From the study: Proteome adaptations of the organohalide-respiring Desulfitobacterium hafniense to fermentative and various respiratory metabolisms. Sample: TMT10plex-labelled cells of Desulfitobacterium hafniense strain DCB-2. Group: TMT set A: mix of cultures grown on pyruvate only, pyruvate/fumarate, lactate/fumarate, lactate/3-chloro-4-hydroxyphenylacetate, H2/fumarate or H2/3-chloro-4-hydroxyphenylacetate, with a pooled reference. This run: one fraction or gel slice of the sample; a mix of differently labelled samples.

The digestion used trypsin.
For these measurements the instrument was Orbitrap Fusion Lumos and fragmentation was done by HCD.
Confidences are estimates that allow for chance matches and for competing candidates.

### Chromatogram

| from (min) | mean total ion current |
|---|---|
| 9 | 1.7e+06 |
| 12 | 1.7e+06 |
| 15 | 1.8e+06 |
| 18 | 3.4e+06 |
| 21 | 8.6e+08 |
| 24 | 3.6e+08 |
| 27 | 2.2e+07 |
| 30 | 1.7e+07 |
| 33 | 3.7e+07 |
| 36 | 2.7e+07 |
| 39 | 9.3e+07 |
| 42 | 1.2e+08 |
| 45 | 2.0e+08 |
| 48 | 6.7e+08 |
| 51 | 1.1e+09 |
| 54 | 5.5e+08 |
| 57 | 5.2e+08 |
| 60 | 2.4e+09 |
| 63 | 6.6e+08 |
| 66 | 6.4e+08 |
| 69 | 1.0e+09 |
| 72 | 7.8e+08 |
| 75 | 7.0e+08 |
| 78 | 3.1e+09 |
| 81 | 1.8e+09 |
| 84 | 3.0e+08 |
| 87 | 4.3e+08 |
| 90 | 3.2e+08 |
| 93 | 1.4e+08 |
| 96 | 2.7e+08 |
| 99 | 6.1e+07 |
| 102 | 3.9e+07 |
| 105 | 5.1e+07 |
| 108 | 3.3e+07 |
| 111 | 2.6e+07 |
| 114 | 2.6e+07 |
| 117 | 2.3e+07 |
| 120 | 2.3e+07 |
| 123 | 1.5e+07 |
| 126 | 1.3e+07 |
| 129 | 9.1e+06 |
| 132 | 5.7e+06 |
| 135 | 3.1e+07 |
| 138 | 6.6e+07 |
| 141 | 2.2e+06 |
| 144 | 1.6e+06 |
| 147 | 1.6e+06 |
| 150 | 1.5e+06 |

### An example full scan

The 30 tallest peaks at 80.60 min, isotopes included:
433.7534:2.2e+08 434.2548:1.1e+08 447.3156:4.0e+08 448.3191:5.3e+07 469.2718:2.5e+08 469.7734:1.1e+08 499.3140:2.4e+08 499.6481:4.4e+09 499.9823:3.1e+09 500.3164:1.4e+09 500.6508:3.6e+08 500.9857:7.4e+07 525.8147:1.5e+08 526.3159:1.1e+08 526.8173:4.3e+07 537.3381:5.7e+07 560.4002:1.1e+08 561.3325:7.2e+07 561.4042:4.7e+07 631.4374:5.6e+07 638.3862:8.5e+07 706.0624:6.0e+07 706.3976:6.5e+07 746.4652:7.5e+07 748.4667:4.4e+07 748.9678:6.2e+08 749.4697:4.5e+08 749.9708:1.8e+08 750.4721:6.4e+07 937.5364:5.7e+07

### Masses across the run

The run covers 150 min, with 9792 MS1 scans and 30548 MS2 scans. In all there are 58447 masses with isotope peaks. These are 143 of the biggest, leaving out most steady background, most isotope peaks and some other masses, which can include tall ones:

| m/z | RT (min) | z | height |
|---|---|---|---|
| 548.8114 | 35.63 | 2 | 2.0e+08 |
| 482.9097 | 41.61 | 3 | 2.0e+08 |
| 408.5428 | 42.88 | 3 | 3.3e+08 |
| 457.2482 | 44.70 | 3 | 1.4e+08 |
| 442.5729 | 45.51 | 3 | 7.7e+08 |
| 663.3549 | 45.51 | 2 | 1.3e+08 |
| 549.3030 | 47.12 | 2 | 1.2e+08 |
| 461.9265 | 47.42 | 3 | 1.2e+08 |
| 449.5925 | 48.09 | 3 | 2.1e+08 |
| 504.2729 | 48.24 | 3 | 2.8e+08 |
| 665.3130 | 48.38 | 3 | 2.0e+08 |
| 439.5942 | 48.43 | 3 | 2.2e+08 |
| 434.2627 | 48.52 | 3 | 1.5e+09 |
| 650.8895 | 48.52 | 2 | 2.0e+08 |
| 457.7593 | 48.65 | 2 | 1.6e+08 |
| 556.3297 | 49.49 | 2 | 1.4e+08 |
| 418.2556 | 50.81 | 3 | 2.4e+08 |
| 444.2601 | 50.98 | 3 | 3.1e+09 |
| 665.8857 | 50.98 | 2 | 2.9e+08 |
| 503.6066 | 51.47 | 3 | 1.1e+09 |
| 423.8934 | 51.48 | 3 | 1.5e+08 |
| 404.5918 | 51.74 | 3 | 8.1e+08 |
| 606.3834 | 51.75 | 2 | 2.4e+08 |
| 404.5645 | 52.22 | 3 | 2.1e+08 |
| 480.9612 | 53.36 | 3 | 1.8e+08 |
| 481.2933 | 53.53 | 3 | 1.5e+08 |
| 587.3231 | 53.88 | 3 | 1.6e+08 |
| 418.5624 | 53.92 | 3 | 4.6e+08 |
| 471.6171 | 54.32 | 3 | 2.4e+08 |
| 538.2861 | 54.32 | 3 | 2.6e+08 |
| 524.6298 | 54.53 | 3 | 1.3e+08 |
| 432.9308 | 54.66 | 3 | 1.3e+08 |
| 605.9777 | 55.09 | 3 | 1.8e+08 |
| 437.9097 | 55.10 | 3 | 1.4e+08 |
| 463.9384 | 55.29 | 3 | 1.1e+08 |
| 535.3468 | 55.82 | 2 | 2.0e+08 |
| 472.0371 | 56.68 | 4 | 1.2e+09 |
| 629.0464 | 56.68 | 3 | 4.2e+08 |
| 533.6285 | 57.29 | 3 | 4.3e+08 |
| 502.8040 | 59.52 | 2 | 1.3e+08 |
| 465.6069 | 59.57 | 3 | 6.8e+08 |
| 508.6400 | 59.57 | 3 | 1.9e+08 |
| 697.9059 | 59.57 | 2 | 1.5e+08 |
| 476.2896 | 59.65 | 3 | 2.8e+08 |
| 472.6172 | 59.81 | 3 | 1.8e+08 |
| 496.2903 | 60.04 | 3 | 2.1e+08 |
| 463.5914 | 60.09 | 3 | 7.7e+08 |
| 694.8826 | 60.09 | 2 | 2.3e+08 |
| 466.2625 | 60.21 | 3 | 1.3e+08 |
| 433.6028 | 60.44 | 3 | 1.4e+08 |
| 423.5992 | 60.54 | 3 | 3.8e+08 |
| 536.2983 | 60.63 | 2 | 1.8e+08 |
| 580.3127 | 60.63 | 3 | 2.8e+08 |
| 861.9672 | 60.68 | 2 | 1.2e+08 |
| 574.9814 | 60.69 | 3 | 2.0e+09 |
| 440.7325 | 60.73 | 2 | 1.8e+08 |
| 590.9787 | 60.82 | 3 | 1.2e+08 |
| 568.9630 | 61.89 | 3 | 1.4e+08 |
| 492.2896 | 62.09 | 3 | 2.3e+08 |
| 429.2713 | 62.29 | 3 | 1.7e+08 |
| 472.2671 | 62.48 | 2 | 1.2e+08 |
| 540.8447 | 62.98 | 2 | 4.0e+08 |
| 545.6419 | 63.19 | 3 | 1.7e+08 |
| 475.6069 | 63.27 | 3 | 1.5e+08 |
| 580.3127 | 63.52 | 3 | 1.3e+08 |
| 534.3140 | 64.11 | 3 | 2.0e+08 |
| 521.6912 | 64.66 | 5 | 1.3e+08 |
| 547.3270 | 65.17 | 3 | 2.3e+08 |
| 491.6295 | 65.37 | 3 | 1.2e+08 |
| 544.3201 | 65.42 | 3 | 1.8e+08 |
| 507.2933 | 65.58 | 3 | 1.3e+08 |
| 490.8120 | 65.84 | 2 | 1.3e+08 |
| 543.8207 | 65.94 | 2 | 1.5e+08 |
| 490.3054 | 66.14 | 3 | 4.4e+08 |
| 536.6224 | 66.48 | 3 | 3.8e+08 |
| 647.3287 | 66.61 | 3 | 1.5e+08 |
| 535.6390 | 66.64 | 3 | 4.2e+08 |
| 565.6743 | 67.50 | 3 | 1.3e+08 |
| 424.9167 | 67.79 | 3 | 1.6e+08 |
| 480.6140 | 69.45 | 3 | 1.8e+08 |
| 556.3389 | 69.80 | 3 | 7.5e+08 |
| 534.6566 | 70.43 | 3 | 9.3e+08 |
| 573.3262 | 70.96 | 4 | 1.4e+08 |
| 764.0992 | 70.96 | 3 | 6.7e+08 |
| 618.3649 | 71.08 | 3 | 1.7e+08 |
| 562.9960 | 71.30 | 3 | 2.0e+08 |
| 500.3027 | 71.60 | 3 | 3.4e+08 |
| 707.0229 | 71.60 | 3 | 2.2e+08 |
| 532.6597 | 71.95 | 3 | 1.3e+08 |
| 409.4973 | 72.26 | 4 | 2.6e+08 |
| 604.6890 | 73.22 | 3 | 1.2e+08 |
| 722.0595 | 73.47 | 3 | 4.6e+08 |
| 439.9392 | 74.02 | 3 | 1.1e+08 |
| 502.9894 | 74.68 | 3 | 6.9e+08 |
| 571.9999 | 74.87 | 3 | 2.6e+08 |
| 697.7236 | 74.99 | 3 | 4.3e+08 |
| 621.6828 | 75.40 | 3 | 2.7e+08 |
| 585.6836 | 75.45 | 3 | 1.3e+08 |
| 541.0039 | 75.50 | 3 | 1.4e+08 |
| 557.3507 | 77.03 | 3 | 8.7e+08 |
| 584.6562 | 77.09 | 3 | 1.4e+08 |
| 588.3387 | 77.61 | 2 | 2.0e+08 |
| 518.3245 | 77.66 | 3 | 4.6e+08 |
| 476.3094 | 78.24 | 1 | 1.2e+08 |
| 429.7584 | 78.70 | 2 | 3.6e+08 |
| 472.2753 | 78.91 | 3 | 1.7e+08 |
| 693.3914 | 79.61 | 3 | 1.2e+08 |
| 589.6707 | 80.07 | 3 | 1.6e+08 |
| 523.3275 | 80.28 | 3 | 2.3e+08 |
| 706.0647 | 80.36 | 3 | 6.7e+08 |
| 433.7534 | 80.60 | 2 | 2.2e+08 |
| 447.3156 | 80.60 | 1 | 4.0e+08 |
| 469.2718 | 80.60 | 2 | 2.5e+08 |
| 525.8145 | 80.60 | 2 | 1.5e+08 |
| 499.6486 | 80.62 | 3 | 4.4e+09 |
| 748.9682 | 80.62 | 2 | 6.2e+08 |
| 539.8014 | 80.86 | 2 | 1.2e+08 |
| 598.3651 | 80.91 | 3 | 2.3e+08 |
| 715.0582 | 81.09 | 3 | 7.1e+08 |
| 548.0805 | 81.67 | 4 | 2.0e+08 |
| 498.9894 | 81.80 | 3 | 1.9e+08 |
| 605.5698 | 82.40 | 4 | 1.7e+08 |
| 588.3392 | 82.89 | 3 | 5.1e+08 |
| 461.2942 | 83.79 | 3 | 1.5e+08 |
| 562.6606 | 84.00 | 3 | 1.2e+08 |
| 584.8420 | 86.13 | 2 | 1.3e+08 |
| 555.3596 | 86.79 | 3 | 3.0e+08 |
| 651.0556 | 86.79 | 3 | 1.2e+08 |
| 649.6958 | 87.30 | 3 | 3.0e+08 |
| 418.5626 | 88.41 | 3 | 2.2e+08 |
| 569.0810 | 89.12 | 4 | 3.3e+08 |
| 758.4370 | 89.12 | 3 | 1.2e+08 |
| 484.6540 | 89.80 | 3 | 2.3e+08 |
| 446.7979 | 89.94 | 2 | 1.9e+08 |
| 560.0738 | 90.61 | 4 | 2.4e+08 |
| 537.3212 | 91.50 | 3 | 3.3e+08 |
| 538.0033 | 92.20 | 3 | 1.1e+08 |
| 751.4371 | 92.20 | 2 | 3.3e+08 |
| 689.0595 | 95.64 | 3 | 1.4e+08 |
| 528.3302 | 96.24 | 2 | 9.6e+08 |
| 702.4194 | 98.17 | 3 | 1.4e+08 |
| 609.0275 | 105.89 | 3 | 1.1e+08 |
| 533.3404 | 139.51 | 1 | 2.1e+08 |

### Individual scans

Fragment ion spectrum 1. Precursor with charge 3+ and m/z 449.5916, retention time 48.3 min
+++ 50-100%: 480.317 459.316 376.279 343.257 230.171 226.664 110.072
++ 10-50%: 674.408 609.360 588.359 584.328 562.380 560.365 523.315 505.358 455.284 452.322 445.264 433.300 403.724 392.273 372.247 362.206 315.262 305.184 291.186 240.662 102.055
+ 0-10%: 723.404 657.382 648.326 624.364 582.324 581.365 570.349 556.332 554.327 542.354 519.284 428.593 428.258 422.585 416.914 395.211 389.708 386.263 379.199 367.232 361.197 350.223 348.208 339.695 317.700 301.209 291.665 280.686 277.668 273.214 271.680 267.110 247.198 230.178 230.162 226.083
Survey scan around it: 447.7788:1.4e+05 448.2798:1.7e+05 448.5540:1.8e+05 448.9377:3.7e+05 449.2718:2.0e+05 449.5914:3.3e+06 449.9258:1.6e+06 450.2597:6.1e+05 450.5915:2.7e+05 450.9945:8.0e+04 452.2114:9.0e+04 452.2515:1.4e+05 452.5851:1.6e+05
Rank 1: [TMT6plex]-IHENTM[Oxidation]K[TMT6plex], almost certain, 99%
Assignments: imm. E = 102.055; imm. H = 110.072; whole tag = 230.171; b2++ = 240.662; internal-HE = 267.110; b3++ = 305.184; a1 = 315.262; b1 = 343.257; y4-NH3++ = 361.197; b4++ = 362.206; y1 = 376.279; b5-H2O++ = 403.724; parent-CH4SO+++ = 428.258; parent-CH4SO+++ 13C = 428.593; a2 = 452.322; y2-CH4SO = 459.316; b2 = 480.317; y2 = 523.315; y3-CH4SO = 560.365; a3 = 581.365; b3 = 609.360; y3 = 624.364; y4-CH4SO = 674.408; b4 = 723.404

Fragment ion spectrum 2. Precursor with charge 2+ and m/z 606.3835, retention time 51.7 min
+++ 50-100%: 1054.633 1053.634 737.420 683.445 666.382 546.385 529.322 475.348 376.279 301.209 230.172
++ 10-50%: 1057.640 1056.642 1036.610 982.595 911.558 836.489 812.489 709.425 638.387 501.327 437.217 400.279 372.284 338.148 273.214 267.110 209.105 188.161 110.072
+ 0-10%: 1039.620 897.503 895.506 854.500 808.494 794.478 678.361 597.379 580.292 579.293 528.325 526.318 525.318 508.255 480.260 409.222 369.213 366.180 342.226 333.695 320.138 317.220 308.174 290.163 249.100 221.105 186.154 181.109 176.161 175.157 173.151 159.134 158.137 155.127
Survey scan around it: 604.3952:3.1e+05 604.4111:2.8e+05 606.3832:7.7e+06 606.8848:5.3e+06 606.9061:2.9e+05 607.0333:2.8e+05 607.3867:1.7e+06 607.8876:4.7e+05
Rank 1: [TMT6plex]-AVEHAVK[TMT6plex], almost certain, 99%
Assignments: imm. H = 110.072; internal-HA-CO = 181.109; internal-HA = 209.105; whole tag = 230.172; internal-EH-H2O = 249.100; internal-EH = 267.110; a1 = 273.214; b1 = 301.209; internal-HAV = 308.174; internal-EHA-H2O = 320.138; b4++ = 333.695; internal-EHA = 338.148; y4++ = 342.226; internal-VEH = 366.180; b5++ = 369.213; a2 = 372.284; y1 = 376.279; b2 = 400.279; internal-VEHA = 437.217; y2 = 475.348; a3 = 501.327; b3 = 529.322; y3 = 546.385; parent-H2O++ = 597.379; a4 = 638.387; b4 = 666.382; y4 = 683.445; a5 = 709.425; b5 = 737.420; y5-H2O = 794.478; a6 = 808.494; y5 = 812.489; b6 = 836.489; y6 = 911.558

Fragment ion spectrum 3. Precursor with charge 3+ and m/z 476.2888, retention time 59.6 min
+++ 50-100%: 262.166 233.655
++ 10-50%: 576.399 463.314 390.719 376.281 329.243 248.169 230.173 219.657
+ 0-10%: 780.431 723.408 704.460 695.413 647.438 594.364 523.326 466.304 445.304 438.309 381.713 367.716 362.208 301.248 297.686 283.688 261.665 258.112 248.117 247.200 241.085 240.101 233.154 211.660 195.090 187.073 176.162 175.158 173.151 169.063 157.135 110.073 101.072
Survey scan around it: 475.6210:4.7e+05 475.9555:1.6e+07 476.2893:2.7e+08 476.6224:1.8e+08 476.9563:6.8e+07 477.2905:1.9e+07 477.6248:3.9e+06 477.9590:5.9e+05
Rank 1: [TMT6plex]-VHGAEGALSK[TMT6plex], almost certain, 99%
Assignments: imm. H = 110.073; internal-EG-H2O = 169.063; internal-EG = 187.073; internal-HG = 195.090; whole tag = 230.173; b2++ = 233.655; internal-GAE-H2O = 240.101; internal-GAE = 258.112; b3++ = 262.166; b4++ = 297.686; a1 = 301.248; b1 = 329.243; b5++ = 362.208; y1 = 376.281; b6-H2O++ = 381.713; b6++ = 390.719; a2 = 438.309; y2-H2O = 445.304; y2 = 463.314; b2 = 466.304; b3 = 523.326; y3 = 576.399; b4 = 594.364; y4 = 647.438; a5 = 695.413; y5 = 704.460; b5 = 723.408; b6 = 780.431

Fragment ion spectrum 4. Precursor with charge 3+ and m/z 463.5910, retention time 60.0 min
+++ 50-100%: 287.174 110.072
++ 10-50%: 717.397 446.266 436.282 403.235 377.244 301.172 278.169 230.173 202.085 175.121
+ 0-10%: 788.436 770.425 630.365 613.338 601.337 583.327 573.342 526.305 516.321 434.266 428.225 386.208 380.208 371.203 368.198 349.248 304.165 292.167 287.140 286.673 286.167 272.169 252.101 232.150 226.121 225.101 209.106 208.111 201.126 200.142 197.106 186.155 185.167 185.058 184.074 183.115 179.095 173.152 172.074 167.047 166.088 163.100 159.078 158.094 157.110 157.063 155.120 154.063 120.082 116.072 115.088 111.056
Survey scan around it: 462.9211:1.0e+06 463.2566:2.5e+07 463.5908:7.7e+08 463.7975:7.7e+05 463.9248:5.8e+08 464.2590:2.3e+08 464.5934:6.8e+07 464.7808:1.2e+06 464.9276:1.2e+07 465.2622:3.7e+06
Rank 1: [TMT6plex]-FSHASNIVER, almost certain, 99%
Assignments: imm. H = 110.072; imm. F = 120.082; y1-H2O = 157.110; y1-NH3 = 158.094; internal-AS = 159.078; y1 = 175.121; internal-SN-H2O = 184.074; internal-SH-CO = 197.106; internal-SN = 202.085; internal-HA = 209.106; internal-SH = 225.101; whole tag = 230.173; y2-NH3 = 287.140; b3-H2O++ = 292.167; b3++ = 301.172; y2 = 304.165; a1 = 349.248; b5-H2O++ = 371.203; b1 = 377.244; b5++ = 380.208; y3-NH3 = 386.208; y3 = 403.235; b6-H2O++ = 428.225; a2 = 436.282; b2-H2O = 446.266; y4 = 516.321; a3 = 573.342; b3-H2O = 583.327; b3 = 601.337; y5-NH3 = 613.338; y5 = 630.365; y6 = 717.397; y7-H2O = 770.425; y7 = 788.436

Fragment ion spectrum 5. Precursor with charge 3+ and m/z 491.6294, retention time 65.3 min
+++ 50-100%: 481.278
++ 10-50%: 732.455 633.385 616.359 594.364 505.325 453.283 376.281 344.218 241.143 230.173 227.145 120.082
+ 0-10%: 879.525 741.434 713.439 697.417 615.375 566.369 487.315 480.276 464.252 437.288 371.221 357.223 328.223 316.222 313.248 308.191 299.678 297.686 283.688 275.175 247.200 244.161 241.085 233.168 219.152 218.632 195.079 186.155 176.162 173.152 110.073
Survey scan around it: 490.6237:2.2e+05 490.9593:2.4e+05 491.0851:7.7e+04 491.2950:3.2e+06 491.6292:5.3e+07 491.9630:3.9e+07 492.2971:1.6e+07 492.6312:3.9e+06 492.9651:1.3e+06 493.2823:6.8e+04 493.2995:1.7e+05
Rank 1: [TMT6plex]-NHIFVQEK[TMT6plex], almost certain, 99%
Assignments: imm. H = 110.073; imm. F = 120.082; whole tag = 230.173; b2++ = 241.143; y2-H2O++ = 244.161; b3++ = 297.686; y3-H2O++ = 308.191; a1 = 316.222; b1 = 344.218; b4++ = 371.221; y1 = 376.281; a2 = 453.283; b2-NH3 = 464.252; b2 = 481.278; y2-H2O = 487.315; y2 = 505.325; a3 = 566.369; b3 = 594.364; y3-H2O = 615.375; y3-NH3 = 616.359; y3 = 633.385; a4 = 713.439; y4 = 732.455; b4 = 741.434; y5 = 879.525

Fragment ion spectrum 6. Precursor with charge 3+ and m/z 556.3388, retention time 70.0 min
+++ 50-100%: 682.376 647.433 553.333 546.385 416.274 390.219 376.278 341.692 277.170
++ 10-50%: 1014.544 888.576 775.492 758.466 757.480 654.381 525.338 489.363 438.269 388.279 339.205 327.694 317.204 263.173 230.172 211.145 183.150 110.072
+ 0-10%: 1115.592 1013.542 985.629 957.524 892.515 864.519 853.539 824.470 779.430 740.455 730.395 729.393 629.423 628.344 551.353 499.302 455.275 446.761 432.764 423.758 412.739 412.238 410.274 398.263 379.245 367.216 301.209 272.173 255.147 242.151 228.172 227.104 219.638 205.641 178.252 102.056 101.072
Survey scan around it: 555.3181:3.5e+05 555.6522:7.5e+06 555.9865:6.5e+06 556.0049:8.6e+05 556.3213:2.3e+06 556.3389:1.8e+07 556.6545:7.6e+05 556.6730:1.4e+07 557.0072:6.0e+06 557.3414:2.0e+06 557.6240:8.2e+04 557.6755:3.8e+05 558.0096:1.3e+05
Rank 1: [TMT6plex]-SVHEPLQTGLK[TMT6plex], almost certain, 99%
Assignments: imm. Q = 101.072; imm. E = 102.056; imm. H = 110.072; internal-PL-CO = 183.150; internal-PL = 211.145; internal-EP = 227.104; whole tag = 230.172; internal-LQ = 242.151; b3++ = 277.170; b1 = 317.204; internal-PLQ = 339.205; b4++ = 341.692; y1 = 376.278; y5-H2O++ = 379.245; a2 = 388.279; b5++ = 390.219; b2-H2O = 398.263; b2 = 416.274; b6++ = 446.761; y2 = 489.363; a3 = 525.338; y3 = 546.385; b3 = 553.333; y4-H2O = 629.423; y4 = 647.433; a4 = 654.381; b4 = 682.376; y5-H2O = 757.480; y5-NH3 = 758.466; y5 = 775.492; b5 = 779.430; a6 = 864.519; y6 = 888.576; b6 = 892.515; y7 = 985.629

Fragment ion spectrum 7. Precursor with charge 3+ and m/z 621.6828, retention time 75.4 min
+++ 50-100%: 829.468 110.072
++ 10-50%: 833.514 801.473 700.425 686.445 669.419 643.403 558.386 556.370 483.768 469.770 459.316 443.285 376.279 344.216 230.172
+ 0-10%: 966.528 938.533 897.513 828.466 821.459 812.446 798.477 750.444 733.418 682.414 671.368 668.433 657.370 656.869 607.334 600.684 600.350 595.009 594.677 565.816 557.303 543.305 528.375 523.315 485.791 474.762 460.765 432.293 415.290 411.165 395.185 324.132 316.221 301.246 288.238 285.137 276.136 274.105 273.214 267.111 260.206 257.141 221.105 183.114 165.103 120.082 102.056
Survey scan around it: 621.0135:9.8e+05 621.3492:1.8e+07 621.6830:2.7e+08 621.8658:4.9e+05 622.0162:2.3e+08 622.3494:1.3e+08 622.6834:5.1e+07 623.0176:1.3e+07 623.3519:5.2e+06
Rank 1: [TMT6plex]-NVISGEHFQVM[Oxidation]K[TMT6plex], almost certain, 99%
Assignments: imm. E = 102.056; imm. H = 110.072; imm. F = 120.082; whole tag = 230.172; internal-HF-CO = 257.141; internal-EH = 267.111; internal-SGE = 274.105; internal-FQ = 276.136; internal-HF = 285.137; a1 = 316.221; internal-GEH = 324.132; b1 = 344.216; y1 = 376.279; internal-SGEH = 411.165; a2 = 415.290; b2 = 443.285; y2-CH4SO = 459.316; b7-H2O++ = 474.762; b7++ = 483.768; y2 = 523.315; a3 = 528.375; b3 = 556.370; b8++ = 557.303; y3-CH4SO = 558.386; parent-CH4SO+++ = 600.350; b4 = 643.403; b5-H2O = 682.414; y4-CH4SO = 686.445; b5 = 700.425; y4-NH3 = 733.418; y4 = 750.444; a6 = 801.473; b6-NH3 = 812.446; b6 = 829.468; y5-CH4SO = 833.514; y5 = 897.513; a7 = 938.533; b7 = 966.528

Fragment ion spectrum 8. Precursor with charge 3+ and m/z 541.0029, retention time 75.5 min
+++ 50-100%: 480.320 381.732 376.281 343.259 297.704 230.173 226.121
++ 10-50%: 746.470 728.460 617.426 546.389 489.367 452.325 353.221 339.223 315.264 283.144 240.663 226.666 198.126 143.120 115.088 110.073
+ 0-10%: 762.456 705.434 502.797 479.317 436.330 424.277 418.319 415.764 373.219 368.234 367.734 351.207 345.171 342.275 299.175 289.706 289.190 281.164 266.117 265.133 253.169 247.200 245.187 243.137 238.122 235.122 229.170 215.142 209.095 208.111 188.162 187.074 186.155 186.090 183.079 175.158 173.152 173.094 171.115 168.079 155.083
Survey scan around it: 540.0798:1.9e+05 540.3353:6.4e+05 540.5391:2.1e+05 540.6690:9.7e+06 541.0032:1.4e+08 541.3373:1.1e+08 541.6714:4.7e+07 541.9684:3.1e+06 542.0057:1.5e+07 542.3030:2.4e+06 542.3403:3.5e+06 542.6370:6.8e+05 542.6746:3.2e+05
Rank 1: [TMT6plex]-IHPQGIEAGLK[TMT6plex], almost certain, 99%
Assignments: imm. H = 110.073; internal-GI-CO = 143.120; internal-GI = 171.115; internal-QG = 186.090; internal-PQ-CO = 198.126; internal-IE-CO = 215.142; internal-PQ = 226.121; whole tag = 230.173; internal-HP = 235.122; b2++ = 240.663; internal-IE = 243.137; y2++ = 245.187; internal-PQG = 283.144; b3++ = 289.190; internal-QGI = 299.175; a1 = 315.264; b1 = 343.259; b4++ = 353.221; b5-NH3++ = 373.219; y1 = 376.281; b5++ = 381.732; a2 = 452.325; b2 = 480.320; y2 = 489.367; b7++ = 502.797; y3 = 546.389; y4 = 617.426; b4 = 705.434; y5-H2O = 728.460; y5 = 746.470; b5 = 762.456

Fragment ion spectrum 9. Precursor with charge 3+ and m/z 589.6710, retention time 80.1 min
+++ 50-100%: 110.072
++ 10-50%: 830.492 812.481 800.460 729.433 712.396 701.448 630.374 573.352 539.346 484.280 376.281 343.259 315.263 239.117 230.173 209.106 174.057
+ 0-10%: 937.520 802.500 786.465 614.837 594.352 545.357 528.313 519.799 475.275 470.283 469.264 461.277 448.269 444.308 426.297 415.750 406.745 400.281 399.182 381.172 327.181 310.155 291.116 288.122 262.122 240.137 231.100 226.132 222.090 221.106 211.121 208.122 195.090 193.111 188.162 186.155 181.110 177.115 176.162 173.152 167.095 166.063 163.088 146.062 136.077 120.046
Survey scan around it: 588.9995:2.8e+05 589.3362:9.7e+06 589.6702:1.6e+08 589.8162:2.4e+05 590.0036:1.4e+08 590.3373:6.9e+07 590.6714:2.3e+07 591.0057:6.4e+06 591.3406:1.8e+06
Rank 1: [TMT6plex]-ITEGVTHAW[Trp->Kynurenin]YK[TMT6plex], highly likely, 90%
Assignments: imm. H = 110.072; imm. Y = 136.077; internal-HA-CO = 181.110; internal-HA = 209.106; internal-TH-CO = 211.121; internal-TH-H2O = 221.106; whole tag = 230.173; internal-TE = 231.100; internal-TH = 239.117; internal-AW[Trp->Kynurenin] = 262.122; internal-TEG = 288.122; internal-THA = 310.155; a1 = 315.263; b1 = 343.259; y1 = 376.281; internal-HAW[Trp->Kynurenin] = 399.182; b2-H2O = 426.297; b2 = 444.308; y5++ = 469.264; b7-H2O++ = 475.275; b7++ = 484.280; b8++ = 519.799; y2 = 539.346; a3 = 545.357; b3 = 573.352; b9++ = 614.837; b4 = 630.374; y3-NH3 = 712.396; y4 = 800.460; a6 = 802.500; b6-H2O = 812.481; b6 = 830.492; y5 = 937.520

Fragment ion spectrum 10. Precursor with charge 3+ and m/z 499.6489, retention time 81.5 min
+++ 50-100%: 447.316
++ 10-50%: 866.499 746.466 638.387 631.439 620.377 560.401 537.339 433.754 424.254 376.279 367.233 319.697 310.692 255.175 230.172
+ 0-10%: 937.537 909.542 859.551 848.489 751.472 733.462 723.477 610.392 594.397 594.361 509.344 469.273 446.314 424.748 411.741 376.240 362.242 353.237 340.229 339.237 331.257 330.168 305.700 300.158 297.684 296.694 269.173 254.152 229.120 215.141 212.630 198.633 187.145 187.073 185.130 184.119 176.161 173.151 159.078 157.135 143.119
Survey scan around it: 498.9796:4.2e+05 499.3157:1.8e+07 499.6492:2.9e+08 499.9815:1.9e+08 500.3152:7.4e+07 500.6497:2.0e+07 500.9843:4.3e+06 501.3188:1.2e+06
Rank 1: [TMT6plex]-HGLTIDALAK[TMT6plex], almost certain, 99%
Assignments: internal-AL-CO = 157.135; internal-DA-CO = 159.078; b1++ = 184.119; internal-AL = 185.130; internal-DA = 187.073; internal-LT-CO = 187.145; b2++ = 212.630; internal-LT = 215.141; internal-ID = 229.120; whole tag = 230.172; b3++ = 269.173; internal-IDA = 300.158; b4-H2O++ = 310.692; b4++ = 319.697; internal-TID = 330.168; a1 = 339.237; b1 = 367.233; b5++ = 376.240; y1 = 376.279; b2 = 424.254; b6-H2O++ = 424.748; b6++ = 433.754; y2 = 447.316; b7++ = 469.273; a3 = 509.344; b3 = 537.339; y3 = 560.401; a4 = 610.392; b4-H2O = 620.377; y4 = 631.439; b4 = 638.387; a5 = 723.477; b5-H2O = 733.462; y5 = 746.466; b5 = 751.472; b6-H2O = 848.489; y6 = 859.551; b6 = 866.499; a7 = 909.542; b7 = 937.537

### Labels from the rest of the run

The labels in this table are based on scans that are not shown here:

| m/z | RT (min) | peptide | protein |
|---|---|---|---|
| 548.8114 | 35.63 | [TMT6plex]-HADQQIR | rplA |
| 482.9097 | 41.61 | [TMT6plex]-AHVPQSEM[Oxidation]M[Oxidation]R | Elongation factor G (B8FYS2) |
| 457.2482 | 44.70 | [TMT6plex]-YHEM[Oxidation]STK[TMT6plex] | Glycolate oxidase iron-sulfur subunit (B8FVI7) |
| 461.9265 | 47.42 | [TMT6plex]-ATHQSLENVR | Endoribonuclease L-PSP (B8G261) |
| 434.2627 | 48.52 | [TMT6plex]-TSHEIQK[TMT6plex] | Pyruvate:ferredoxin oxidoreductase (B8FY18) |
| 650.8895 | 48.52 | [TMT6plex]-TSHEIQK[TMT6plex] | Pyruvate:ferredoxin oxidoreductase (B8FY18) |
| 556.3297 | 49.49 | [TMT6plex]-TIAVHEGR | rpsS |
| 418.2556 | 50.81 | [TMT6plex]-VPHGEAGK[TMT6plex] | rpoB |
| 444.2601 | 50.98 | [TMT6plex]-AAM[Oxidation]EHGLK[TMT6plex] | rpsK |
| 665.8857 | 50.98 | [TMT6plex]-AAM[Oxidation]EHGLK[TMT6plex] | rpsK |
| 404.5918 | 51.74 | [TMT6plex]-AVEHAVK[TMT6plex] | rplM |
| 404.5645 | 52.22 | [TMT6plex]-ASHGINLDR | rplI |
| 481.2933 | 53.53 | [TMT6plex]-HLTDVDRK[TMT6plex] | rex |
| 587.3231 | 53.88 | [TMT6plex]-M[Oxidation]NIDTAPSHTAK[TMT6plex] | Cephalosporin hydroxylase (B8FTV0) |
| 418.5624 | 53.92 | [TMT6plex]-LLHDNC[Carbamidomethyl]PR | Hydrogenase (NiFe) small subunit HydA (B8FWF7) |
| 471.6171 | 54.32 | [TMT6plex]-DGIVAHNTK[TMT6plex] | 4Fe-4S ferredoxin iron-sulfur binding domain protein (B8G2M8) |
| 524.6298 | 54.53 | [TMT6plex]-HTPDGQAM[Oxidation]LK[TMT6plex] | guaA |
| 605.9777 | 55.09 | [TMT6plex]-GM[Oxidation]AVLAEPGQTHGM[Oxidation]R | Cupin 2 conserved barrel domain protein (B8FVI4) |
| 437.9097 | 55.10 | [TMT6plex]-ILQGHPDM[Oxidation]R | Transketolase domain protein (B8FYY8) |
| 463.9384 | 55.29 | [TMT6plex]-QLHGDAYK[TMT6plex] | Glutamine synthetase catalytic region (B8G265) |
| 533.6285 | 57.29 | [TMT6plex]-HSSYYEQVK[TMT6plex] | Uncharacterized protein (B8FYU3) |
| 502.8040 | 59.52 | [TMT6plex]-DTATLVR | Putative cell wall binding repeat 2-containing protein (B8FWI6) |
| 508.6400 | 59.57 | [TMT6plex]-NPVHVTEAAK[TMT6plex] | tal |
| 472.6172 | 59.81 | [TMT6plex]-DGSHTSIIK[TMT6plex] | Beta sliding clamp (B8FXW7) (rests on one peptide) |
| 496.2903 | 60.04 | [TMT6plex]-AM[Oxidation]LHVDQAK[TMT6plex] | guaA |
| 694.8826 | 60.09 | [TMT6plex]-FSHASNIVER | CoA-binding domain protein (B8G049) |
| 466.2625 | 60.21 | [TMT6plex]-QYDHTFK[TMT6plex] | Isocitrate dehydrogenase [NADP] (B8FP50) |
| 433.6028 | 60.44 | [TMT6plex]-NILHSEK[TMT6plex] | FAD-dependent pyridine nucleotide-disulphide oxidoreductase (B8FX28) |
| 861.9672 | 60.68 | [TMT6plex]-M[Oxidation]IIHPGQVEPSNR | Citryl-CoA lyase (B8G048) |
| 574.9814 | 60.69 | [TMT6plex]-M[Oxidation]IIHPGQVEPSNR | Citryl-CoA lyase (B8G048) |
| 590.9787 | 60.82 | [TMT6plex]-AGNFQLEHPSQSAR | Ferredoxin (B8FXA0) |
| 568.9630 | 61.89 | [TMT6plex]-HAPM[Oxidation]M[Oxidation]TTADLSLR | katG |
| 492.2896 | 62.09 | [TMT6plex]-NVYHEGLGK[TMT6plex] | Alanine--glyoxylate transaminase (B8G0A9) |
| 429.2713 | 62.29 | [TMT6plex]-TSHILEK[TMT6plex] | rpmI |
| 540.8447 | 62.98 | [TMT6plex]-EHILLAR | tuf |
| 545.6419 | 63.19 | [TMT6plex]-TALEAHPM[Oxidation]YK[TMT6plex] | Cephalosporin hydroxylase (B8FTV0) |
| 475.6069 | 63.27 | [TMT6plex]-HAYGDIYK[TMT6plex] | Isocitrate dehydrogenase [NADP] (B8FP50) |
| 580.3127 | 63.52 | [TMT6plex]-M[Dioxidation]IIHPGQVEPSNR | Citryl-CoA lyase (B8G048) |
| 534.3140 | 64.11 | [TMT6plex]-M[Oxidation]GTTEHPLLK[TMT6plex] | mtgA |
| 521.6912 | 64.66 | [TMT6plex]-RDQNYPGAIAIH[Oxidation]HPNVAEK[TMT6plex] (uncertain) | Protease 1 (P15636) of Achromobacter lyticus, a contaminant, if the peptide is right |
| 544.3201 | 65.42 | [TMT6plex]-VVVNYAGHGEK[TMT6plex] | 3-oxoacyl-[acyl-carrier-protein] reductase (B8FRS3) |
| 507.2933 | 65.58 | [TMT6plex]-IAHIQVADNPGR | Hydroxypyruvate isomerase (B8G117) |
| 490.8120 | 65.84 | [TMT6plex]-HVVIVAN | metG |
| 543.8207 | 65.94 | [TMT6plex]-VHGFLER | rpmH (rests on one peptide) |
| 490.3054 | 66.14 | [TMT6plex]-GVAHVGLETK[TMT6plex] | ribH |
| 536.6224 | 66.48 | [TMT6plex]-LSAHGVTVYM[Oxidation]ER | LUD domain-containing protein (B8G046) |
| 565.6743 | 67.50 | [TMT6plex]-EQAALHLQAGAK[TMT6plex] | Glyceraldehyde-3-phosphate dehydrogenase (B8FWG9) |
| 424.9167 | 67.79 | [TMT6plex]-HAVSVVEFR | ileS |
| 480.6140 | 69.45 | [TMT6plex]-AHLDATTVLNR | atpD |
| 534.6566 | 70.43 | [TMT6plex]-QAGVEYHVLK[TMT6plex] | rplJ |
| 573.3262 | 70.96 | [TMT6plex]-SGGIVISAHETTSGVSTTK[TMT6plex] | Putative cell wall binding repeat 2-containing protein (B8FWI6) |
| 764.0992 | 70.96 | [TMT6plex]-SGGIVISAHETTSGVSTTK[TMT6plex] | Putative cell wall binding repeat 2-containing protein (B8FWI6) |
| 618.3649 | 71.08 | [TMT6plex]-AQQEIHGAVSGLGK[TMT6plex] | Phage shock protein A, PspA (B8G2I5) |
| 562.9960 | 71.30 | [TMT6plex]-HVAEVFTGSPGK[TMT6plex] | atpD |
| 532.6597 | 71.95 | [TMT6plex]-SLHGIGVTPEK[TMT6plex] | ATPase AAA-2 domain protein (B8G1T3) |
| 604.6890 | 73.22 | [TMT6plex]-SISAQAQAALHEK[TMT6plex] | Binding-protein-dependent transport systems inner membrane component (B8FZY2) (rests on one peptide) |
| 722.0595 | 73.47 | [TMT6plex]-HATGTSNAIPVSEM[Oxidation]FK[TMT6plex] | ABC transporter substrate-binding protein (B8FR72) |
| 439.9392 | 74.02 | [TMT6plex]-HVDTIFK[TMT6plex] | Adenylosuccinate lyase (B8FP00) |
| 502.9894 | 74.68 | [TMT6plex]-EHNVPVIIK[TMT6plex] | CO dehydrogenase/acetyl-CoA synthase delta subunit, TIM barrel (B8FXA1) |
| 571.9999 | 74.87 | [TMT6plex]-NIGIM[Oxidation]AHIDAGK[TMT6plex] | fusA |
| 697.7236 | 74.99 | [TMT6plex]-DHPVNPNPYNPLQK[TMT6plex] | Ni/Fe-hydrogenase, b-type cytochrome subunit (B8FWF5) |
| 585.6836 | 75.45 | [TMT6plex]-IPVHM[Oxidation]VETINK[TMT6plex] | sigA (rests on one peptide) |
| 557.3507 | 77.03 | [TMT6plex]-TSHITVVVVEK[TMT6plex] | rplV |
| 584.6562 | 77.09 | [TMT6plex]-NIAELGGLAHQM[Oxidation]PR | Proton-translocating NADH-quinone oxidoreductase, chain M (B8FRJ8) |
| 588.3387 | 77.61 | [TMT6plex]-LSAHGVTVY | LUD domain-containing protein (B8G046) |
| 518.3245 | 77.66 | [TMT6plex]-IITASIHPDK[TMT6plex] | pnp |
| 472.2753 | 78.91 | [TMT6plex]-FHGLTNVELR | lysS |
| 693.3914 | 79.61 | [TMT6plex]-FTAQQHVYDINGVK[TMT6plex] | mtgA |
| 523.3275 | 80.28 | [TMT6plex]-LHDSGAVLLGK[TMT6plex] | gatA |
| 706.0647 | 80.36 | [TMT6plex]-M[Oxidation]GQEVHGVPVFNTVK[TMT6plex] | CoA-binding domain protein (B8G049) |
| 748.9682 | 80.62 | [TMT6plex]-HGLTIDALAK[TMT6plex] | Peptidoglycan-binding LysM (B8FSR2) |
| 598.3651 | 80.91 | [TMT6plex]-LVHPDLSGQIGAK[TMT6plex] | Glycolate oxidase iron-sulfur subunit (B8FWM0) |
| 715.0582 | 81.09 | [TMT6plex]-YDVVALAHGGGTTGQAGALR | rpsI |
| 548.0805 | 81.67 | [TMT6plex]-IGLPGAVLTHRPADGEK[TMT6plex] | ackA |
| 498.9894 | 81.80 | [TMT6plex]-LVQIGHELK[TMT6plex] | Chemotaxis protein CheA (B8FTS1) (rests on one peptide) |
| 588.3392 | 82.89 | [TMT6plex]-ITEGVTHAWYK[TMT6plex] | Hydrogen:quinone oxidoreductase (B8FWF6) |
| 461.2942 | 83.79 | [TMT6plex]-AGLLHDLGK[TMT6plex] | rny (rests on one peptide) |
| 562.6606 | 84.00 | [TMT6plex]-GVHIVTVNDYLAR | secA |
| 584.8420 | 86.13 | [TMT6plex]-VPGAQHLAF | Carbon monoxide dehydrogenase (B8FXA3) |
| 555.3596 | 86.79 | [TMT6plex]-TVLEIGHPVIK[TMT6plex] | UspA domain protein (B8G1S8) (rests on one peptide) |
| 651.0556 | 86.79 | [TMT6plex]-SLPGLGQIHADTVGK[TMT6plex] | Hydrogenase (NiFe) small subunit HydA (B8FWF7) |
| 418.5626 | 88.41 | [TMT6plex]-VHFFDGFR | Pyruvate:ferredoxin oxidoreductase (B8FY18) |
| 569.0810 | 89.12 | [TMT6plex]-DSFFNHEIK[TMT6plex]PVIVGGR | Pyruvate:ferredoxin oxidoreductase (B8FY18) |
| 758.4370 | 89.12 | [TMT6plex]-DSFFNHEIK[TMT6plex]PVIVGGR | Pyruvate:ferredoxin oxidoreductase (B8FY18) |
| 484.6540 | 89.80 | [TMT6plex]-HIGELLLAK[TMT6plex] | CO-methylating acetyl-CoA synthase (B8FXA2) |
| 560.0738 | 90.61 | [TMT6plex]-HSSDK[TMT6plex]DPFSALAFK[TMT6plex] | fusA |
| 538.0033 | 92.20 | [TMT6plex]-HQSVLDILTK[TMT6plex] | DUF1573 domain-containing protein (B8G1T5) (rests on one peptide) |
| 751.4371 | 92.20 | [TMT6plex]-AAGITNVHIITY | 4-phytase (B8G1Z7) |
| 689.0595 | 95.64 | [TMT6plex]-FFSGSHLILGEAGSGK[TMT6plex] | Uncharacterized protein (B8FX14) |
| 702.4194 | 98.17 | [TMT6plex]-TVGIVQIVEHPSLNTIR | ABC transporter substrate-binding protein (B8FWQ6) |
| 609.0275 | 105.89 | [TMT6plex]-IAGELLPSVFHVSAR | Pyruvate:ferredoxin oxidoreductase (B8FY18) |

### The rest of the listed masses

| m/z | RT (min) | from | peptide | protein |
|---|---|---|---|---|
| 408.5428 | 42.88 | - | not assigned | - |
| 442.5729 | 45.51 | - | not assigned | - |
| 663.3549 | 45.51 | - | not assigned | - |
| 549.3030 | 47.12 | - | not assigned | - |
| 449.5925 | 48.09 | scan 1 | [TMT6plex]-IHENTM[Oxidation]K[TMT6plex] | mtgB |
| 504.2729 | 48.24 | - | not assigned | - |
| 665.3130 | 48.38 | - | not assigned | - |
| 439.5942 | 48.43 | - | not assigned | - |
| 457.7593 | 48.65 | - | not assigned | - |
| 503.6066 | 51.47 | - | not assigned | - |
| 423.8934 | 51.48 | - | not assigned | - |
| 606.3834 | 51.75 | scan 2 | [TMT6plex]-AVEHAVK[TMT6plex] | rplM |
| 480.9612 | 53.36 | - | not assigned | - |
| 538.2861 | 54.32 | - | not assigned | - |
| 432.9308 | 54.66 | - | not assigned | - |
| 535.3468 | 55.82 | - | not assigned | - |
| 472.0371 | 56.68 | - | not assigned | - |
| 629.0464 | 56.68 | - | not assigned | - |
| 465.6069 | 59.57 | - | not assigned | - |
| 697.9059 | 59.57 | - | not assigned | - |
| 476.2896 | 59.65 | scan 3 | [TMT6plex]-VHGAEGALSK[TMT6plex] | D-lactate dehydrogenase (Cytochrome) (B8FVI5) |
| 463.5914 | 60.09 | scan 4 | [TMT6plex]-FSHASNIVER | CoA-binding domain protein (B8G049) |
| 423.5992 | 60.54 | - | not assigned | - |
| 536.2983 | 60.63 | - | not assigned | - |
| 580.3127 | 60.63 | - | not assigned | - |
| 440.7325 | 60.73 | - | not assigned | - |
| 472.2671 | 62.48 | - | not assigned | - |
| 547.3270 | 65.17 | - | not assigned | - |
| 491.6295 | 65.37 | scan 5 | [TMT6plex]-NHIFVQEK[TMT6plex] | CRISPR-associated protein, CT1132 family (B8FSG4) |
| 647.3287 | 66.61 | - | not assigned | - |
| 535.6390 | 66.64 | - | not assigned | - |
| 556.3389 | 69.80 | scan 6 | [TMT6plex]-SVHEPLQTGLK[TMT6plex] | atpA |
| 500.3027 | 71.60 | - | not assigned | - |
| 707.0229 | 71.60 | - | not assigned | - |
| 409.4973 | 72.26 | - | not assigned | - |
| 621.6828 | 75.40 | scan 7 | [TMT6plex]-NVISGEHFQVM[Oxidation]K[TMT6plex] | ahcY |
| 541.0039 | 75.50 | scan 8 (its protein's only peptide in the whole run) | [TMT6plex]-IHPQGIEAGLK[TMT6plex] | Precorrin-8X methylmutase CbiC/CobH (B8G241) (rests on one peptide) |
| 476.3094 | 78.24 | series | likely an ethoxylated polymer, one of a series 44.026 Da apart in neutral mass | - |
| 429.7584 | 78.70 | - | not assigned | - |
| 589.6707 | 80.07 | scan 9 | [TMT6plex]-ITEGVTHAW[Trp->Kynurenin]YK[TMT6plex] | Hydrogen:quinone oxidoreductase (B8FWF6) |
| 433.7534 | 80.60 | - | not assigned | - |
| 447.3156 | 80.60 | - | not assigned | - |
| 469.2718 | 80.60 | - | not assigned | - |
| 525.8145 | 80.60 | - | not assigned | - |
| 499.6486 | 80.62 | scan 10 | [TMT6plex]-HGLTIDALAK[TMT6plex] | Peptidoglycan-binding LysM (B8FSR2) |
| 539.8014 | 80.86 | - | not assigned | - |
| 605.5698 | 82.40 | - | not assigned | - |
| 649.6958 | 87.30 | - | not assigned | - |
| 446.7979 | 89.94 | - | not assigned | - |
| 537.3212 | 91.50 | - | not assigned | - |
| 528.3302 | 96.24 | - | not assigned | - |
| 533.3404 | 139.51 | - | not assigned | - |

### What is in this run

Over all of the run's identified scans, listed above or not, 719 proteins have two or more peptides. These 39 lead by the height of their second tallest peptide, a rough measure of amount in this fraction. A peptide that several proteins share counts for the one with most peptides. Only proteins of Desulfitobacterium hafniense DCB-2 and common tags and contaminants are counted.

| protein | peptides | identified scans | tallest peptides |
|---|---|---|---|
| CoA-binding domain protein (Dhaf_3087, B8G049) | 5 | 12 | 7.7e+08 6.7e+08 3.9e+06 |
| Elongation factor G (fusA, B8G1W3) | 7 | 14 | 2.6e+08 2.4e+08 3.5e+06 |
| Pyruvate:ferredoxin oxidoreductase (Dhaf_0054, B8FY18) | 34 | 74 | 3.3e+08 2.2e+08 2.0e+08 |
| LUD domain-containing protein (Dhaf_3084, B8G046) | 7 | 11 | 3.8e+08 2.0e+08 1.4e+07 |
| ATP synthase subunit beta (atpD, B8FZ34) | 11 | 18 | 2.0e+08 1.8e+08 1.6e+06 |
| Cephalosporin hydroxylase (Dhaf_4184, B8FTV0) | 3 | 11 | 1.7e+08 1.6e+08 4.1e+05 |
| Putative cell wall binding repeat 2-containing protein (Dhaf_4483, B8FWI6) | 39 | 57 | 1.4e+08 1.3e+08 7.1e+07 |
| GMP synthase [glutamine-hydrolyzing] (guaA, B8FNW7) | 13 | 17 | 2.1e+08 1.3e+08 7.4e+07 |
| Isocitrate dehydrogenase [NADP] (Dhaf_1523, B8FP50) | 4 | 6 | 1.5e+08 1.3e+08 1.1e+07 |
| Hydrogenase (NiFe) small subunit HydA (Dhaf_2743, B8FWF7) | 4 | 11 | 4.6e+08 1.2e+08 2.6e+06 |
| [methyl-Co(III) glycine betaine-specific corrinoid protein]--tetrahydrofolate methyltransferase (mtgA, Q24SP6) | 5 | 10 | 2.0e+08 1.2e+08 3.9e+06 |
| D-lactate dehydrogenase (Cytochrome) (Dhaf_4382, B8FVI5) | 7 | 11 | 2.8e+08 1.0e+08 3.0e+06 |
| Protease 1 (P15636, Achromobacter lyticus), a common contaminant | 15 | 30 | 1.3e+08 9.8e+07 4.7e+07 |
| Rhodanese domain protein (Dhaf_1513, B8FP40) | 5 | 13 | 1.1e+08 9.8e+07 7.1e+07 |
| Probable transaldolase (tal, B8FZ81) | 4 | 7 | 1.9e+08 8.7e+07 1.2e+07 |
| Elongation factor Tu (tuf, B8G1W4) | 13 | 21 | 4.0e+08 6.9e+07 4.0e+07 |
| Glutamyl-tRNA(Gln) amidotransferase subunit A (gatA, B8FP46) | 6 | 10 | 2.3e+08 6.5e+07 4.3e+06 |
| Carbon monoxide dehydrogenase (Dhaf_2798, B8FXA3) | 15 | 21 | 1.3e+08 6.2e+07 3.7e+07 |
| Transketolase domain protein (Dhaf_4745, B8FYY8) | 4 | 10 | 1.4e+08 5.7e+07 4.0e+07 |
| Endoribonuclease L-PSP (Dhaf_1323, B8G261) | 2 | 5 | 1.2e+08 5.7e+07 |
| Oligopeptide/dipeptide ABC transporter, ATPase subunit (Dhaf_3018, B8FZY0) | 3 | 6 | 7.4e+07 5.5e+07 6.5e+05 |
| Adenosylhomocysteinase (ahcY, B8G010) | 8 | 15 | 2.7e+08 5.0e+07 4.1e+06 |
| Polyribonucleotide nucleotidyltransferase (pnp, B8FR00) | 7 | 13 | 4.6e+08 5.0e+07 2.3e+07 |
| Alanine--glyoxylate transaminase (Dhaf_4850, B8G0A9) | 11 | 18 | 2.3e+08 4.8e+07 1.7e+07 |
| Acetate kinase (ackA, B8FRT2) | 9 | 14 | 2.0e+08 4.7e+07 9.1e+06 |
| pyridoxal kinase (Dhaf_2653, B8FW67) | 4 | 11 | 7.7e+07 4.6e+07 6.5e+06 |
| Hydrogenase, Fe-only (Dhaf_4621, B8FXM1) | 3 | 6 | 4.6e+07 4.6e+07 5.3e+05 |
| CO-methylating acetyl-CoA synthase (Dhaf_2797, B8FXA2) | 18 | 24 | 2.3e+08 4.5e+07 3.3e+07 |
| Phosphoenolpyruvate carboxykinase (ATP) (pckA, B8FZX0) | 4 | 11 | 9.6e+07 4.4e+07 8.2e+05 |
| Phospho-2-dehydro-3-deoxyheptonate aldolase (Dhaf_3394, B8FPI0) | 2 | 4 | 4.7e+07 4.4e+07 |
| 5-methylthioadenosine/S-adenosylhomocysteine deaminase (mtaD, B8FRL9) | 11 | 17 | 7.8e+07 3.9e+07 1.3e+07 |
| Small ribosomal subunit protein uS9 (rpsI, B8FW05) | 3 | 9 | 7.1e+08 3.8e+07 1.7e+06 |
| Isoleucine--tRNA ligase (ileS, B8FT35) | 3 | 6 | 1.6e+08 3.7e+07 1.2e+06 |
| Glycolate oxidase iron-sulfur subunit (Dhaf_4517, B8FWM0) | 9 | 13 | 2.3e+08 3.5e+07 2.8e+06 |
| CO dehydrogenase/acetyl-CoA synthase delta subunit, TIM barrel (Dhaf_2796, B8FXA1) | 7 | 13 | 6.9e+08 3.3e+07 7.5e+06 |
| Radical sam protein, putative (Dhaf_4340, B8FUS5) | 2 | 5 | 6.7e+07 3.0e+07 |
| Phosphoribosylamine--glycine ligase (purD, B8FP07) | 3 | 10 | 4.3e+07 2.9e+07 2.1e+06 |
| 4Fe-4S ferredoxin iron-sulfur binding domain protein (Dhaf_3360, B8G2M8) | 8 | 21 | 2.4e+08 2.8e+07 1.6e+07 |
| Large ribosomal subunit protein uL2 (rplB, B8G1W9) | 7 | 11 | 5.9e+07 2.8e+07 2.4e+06 |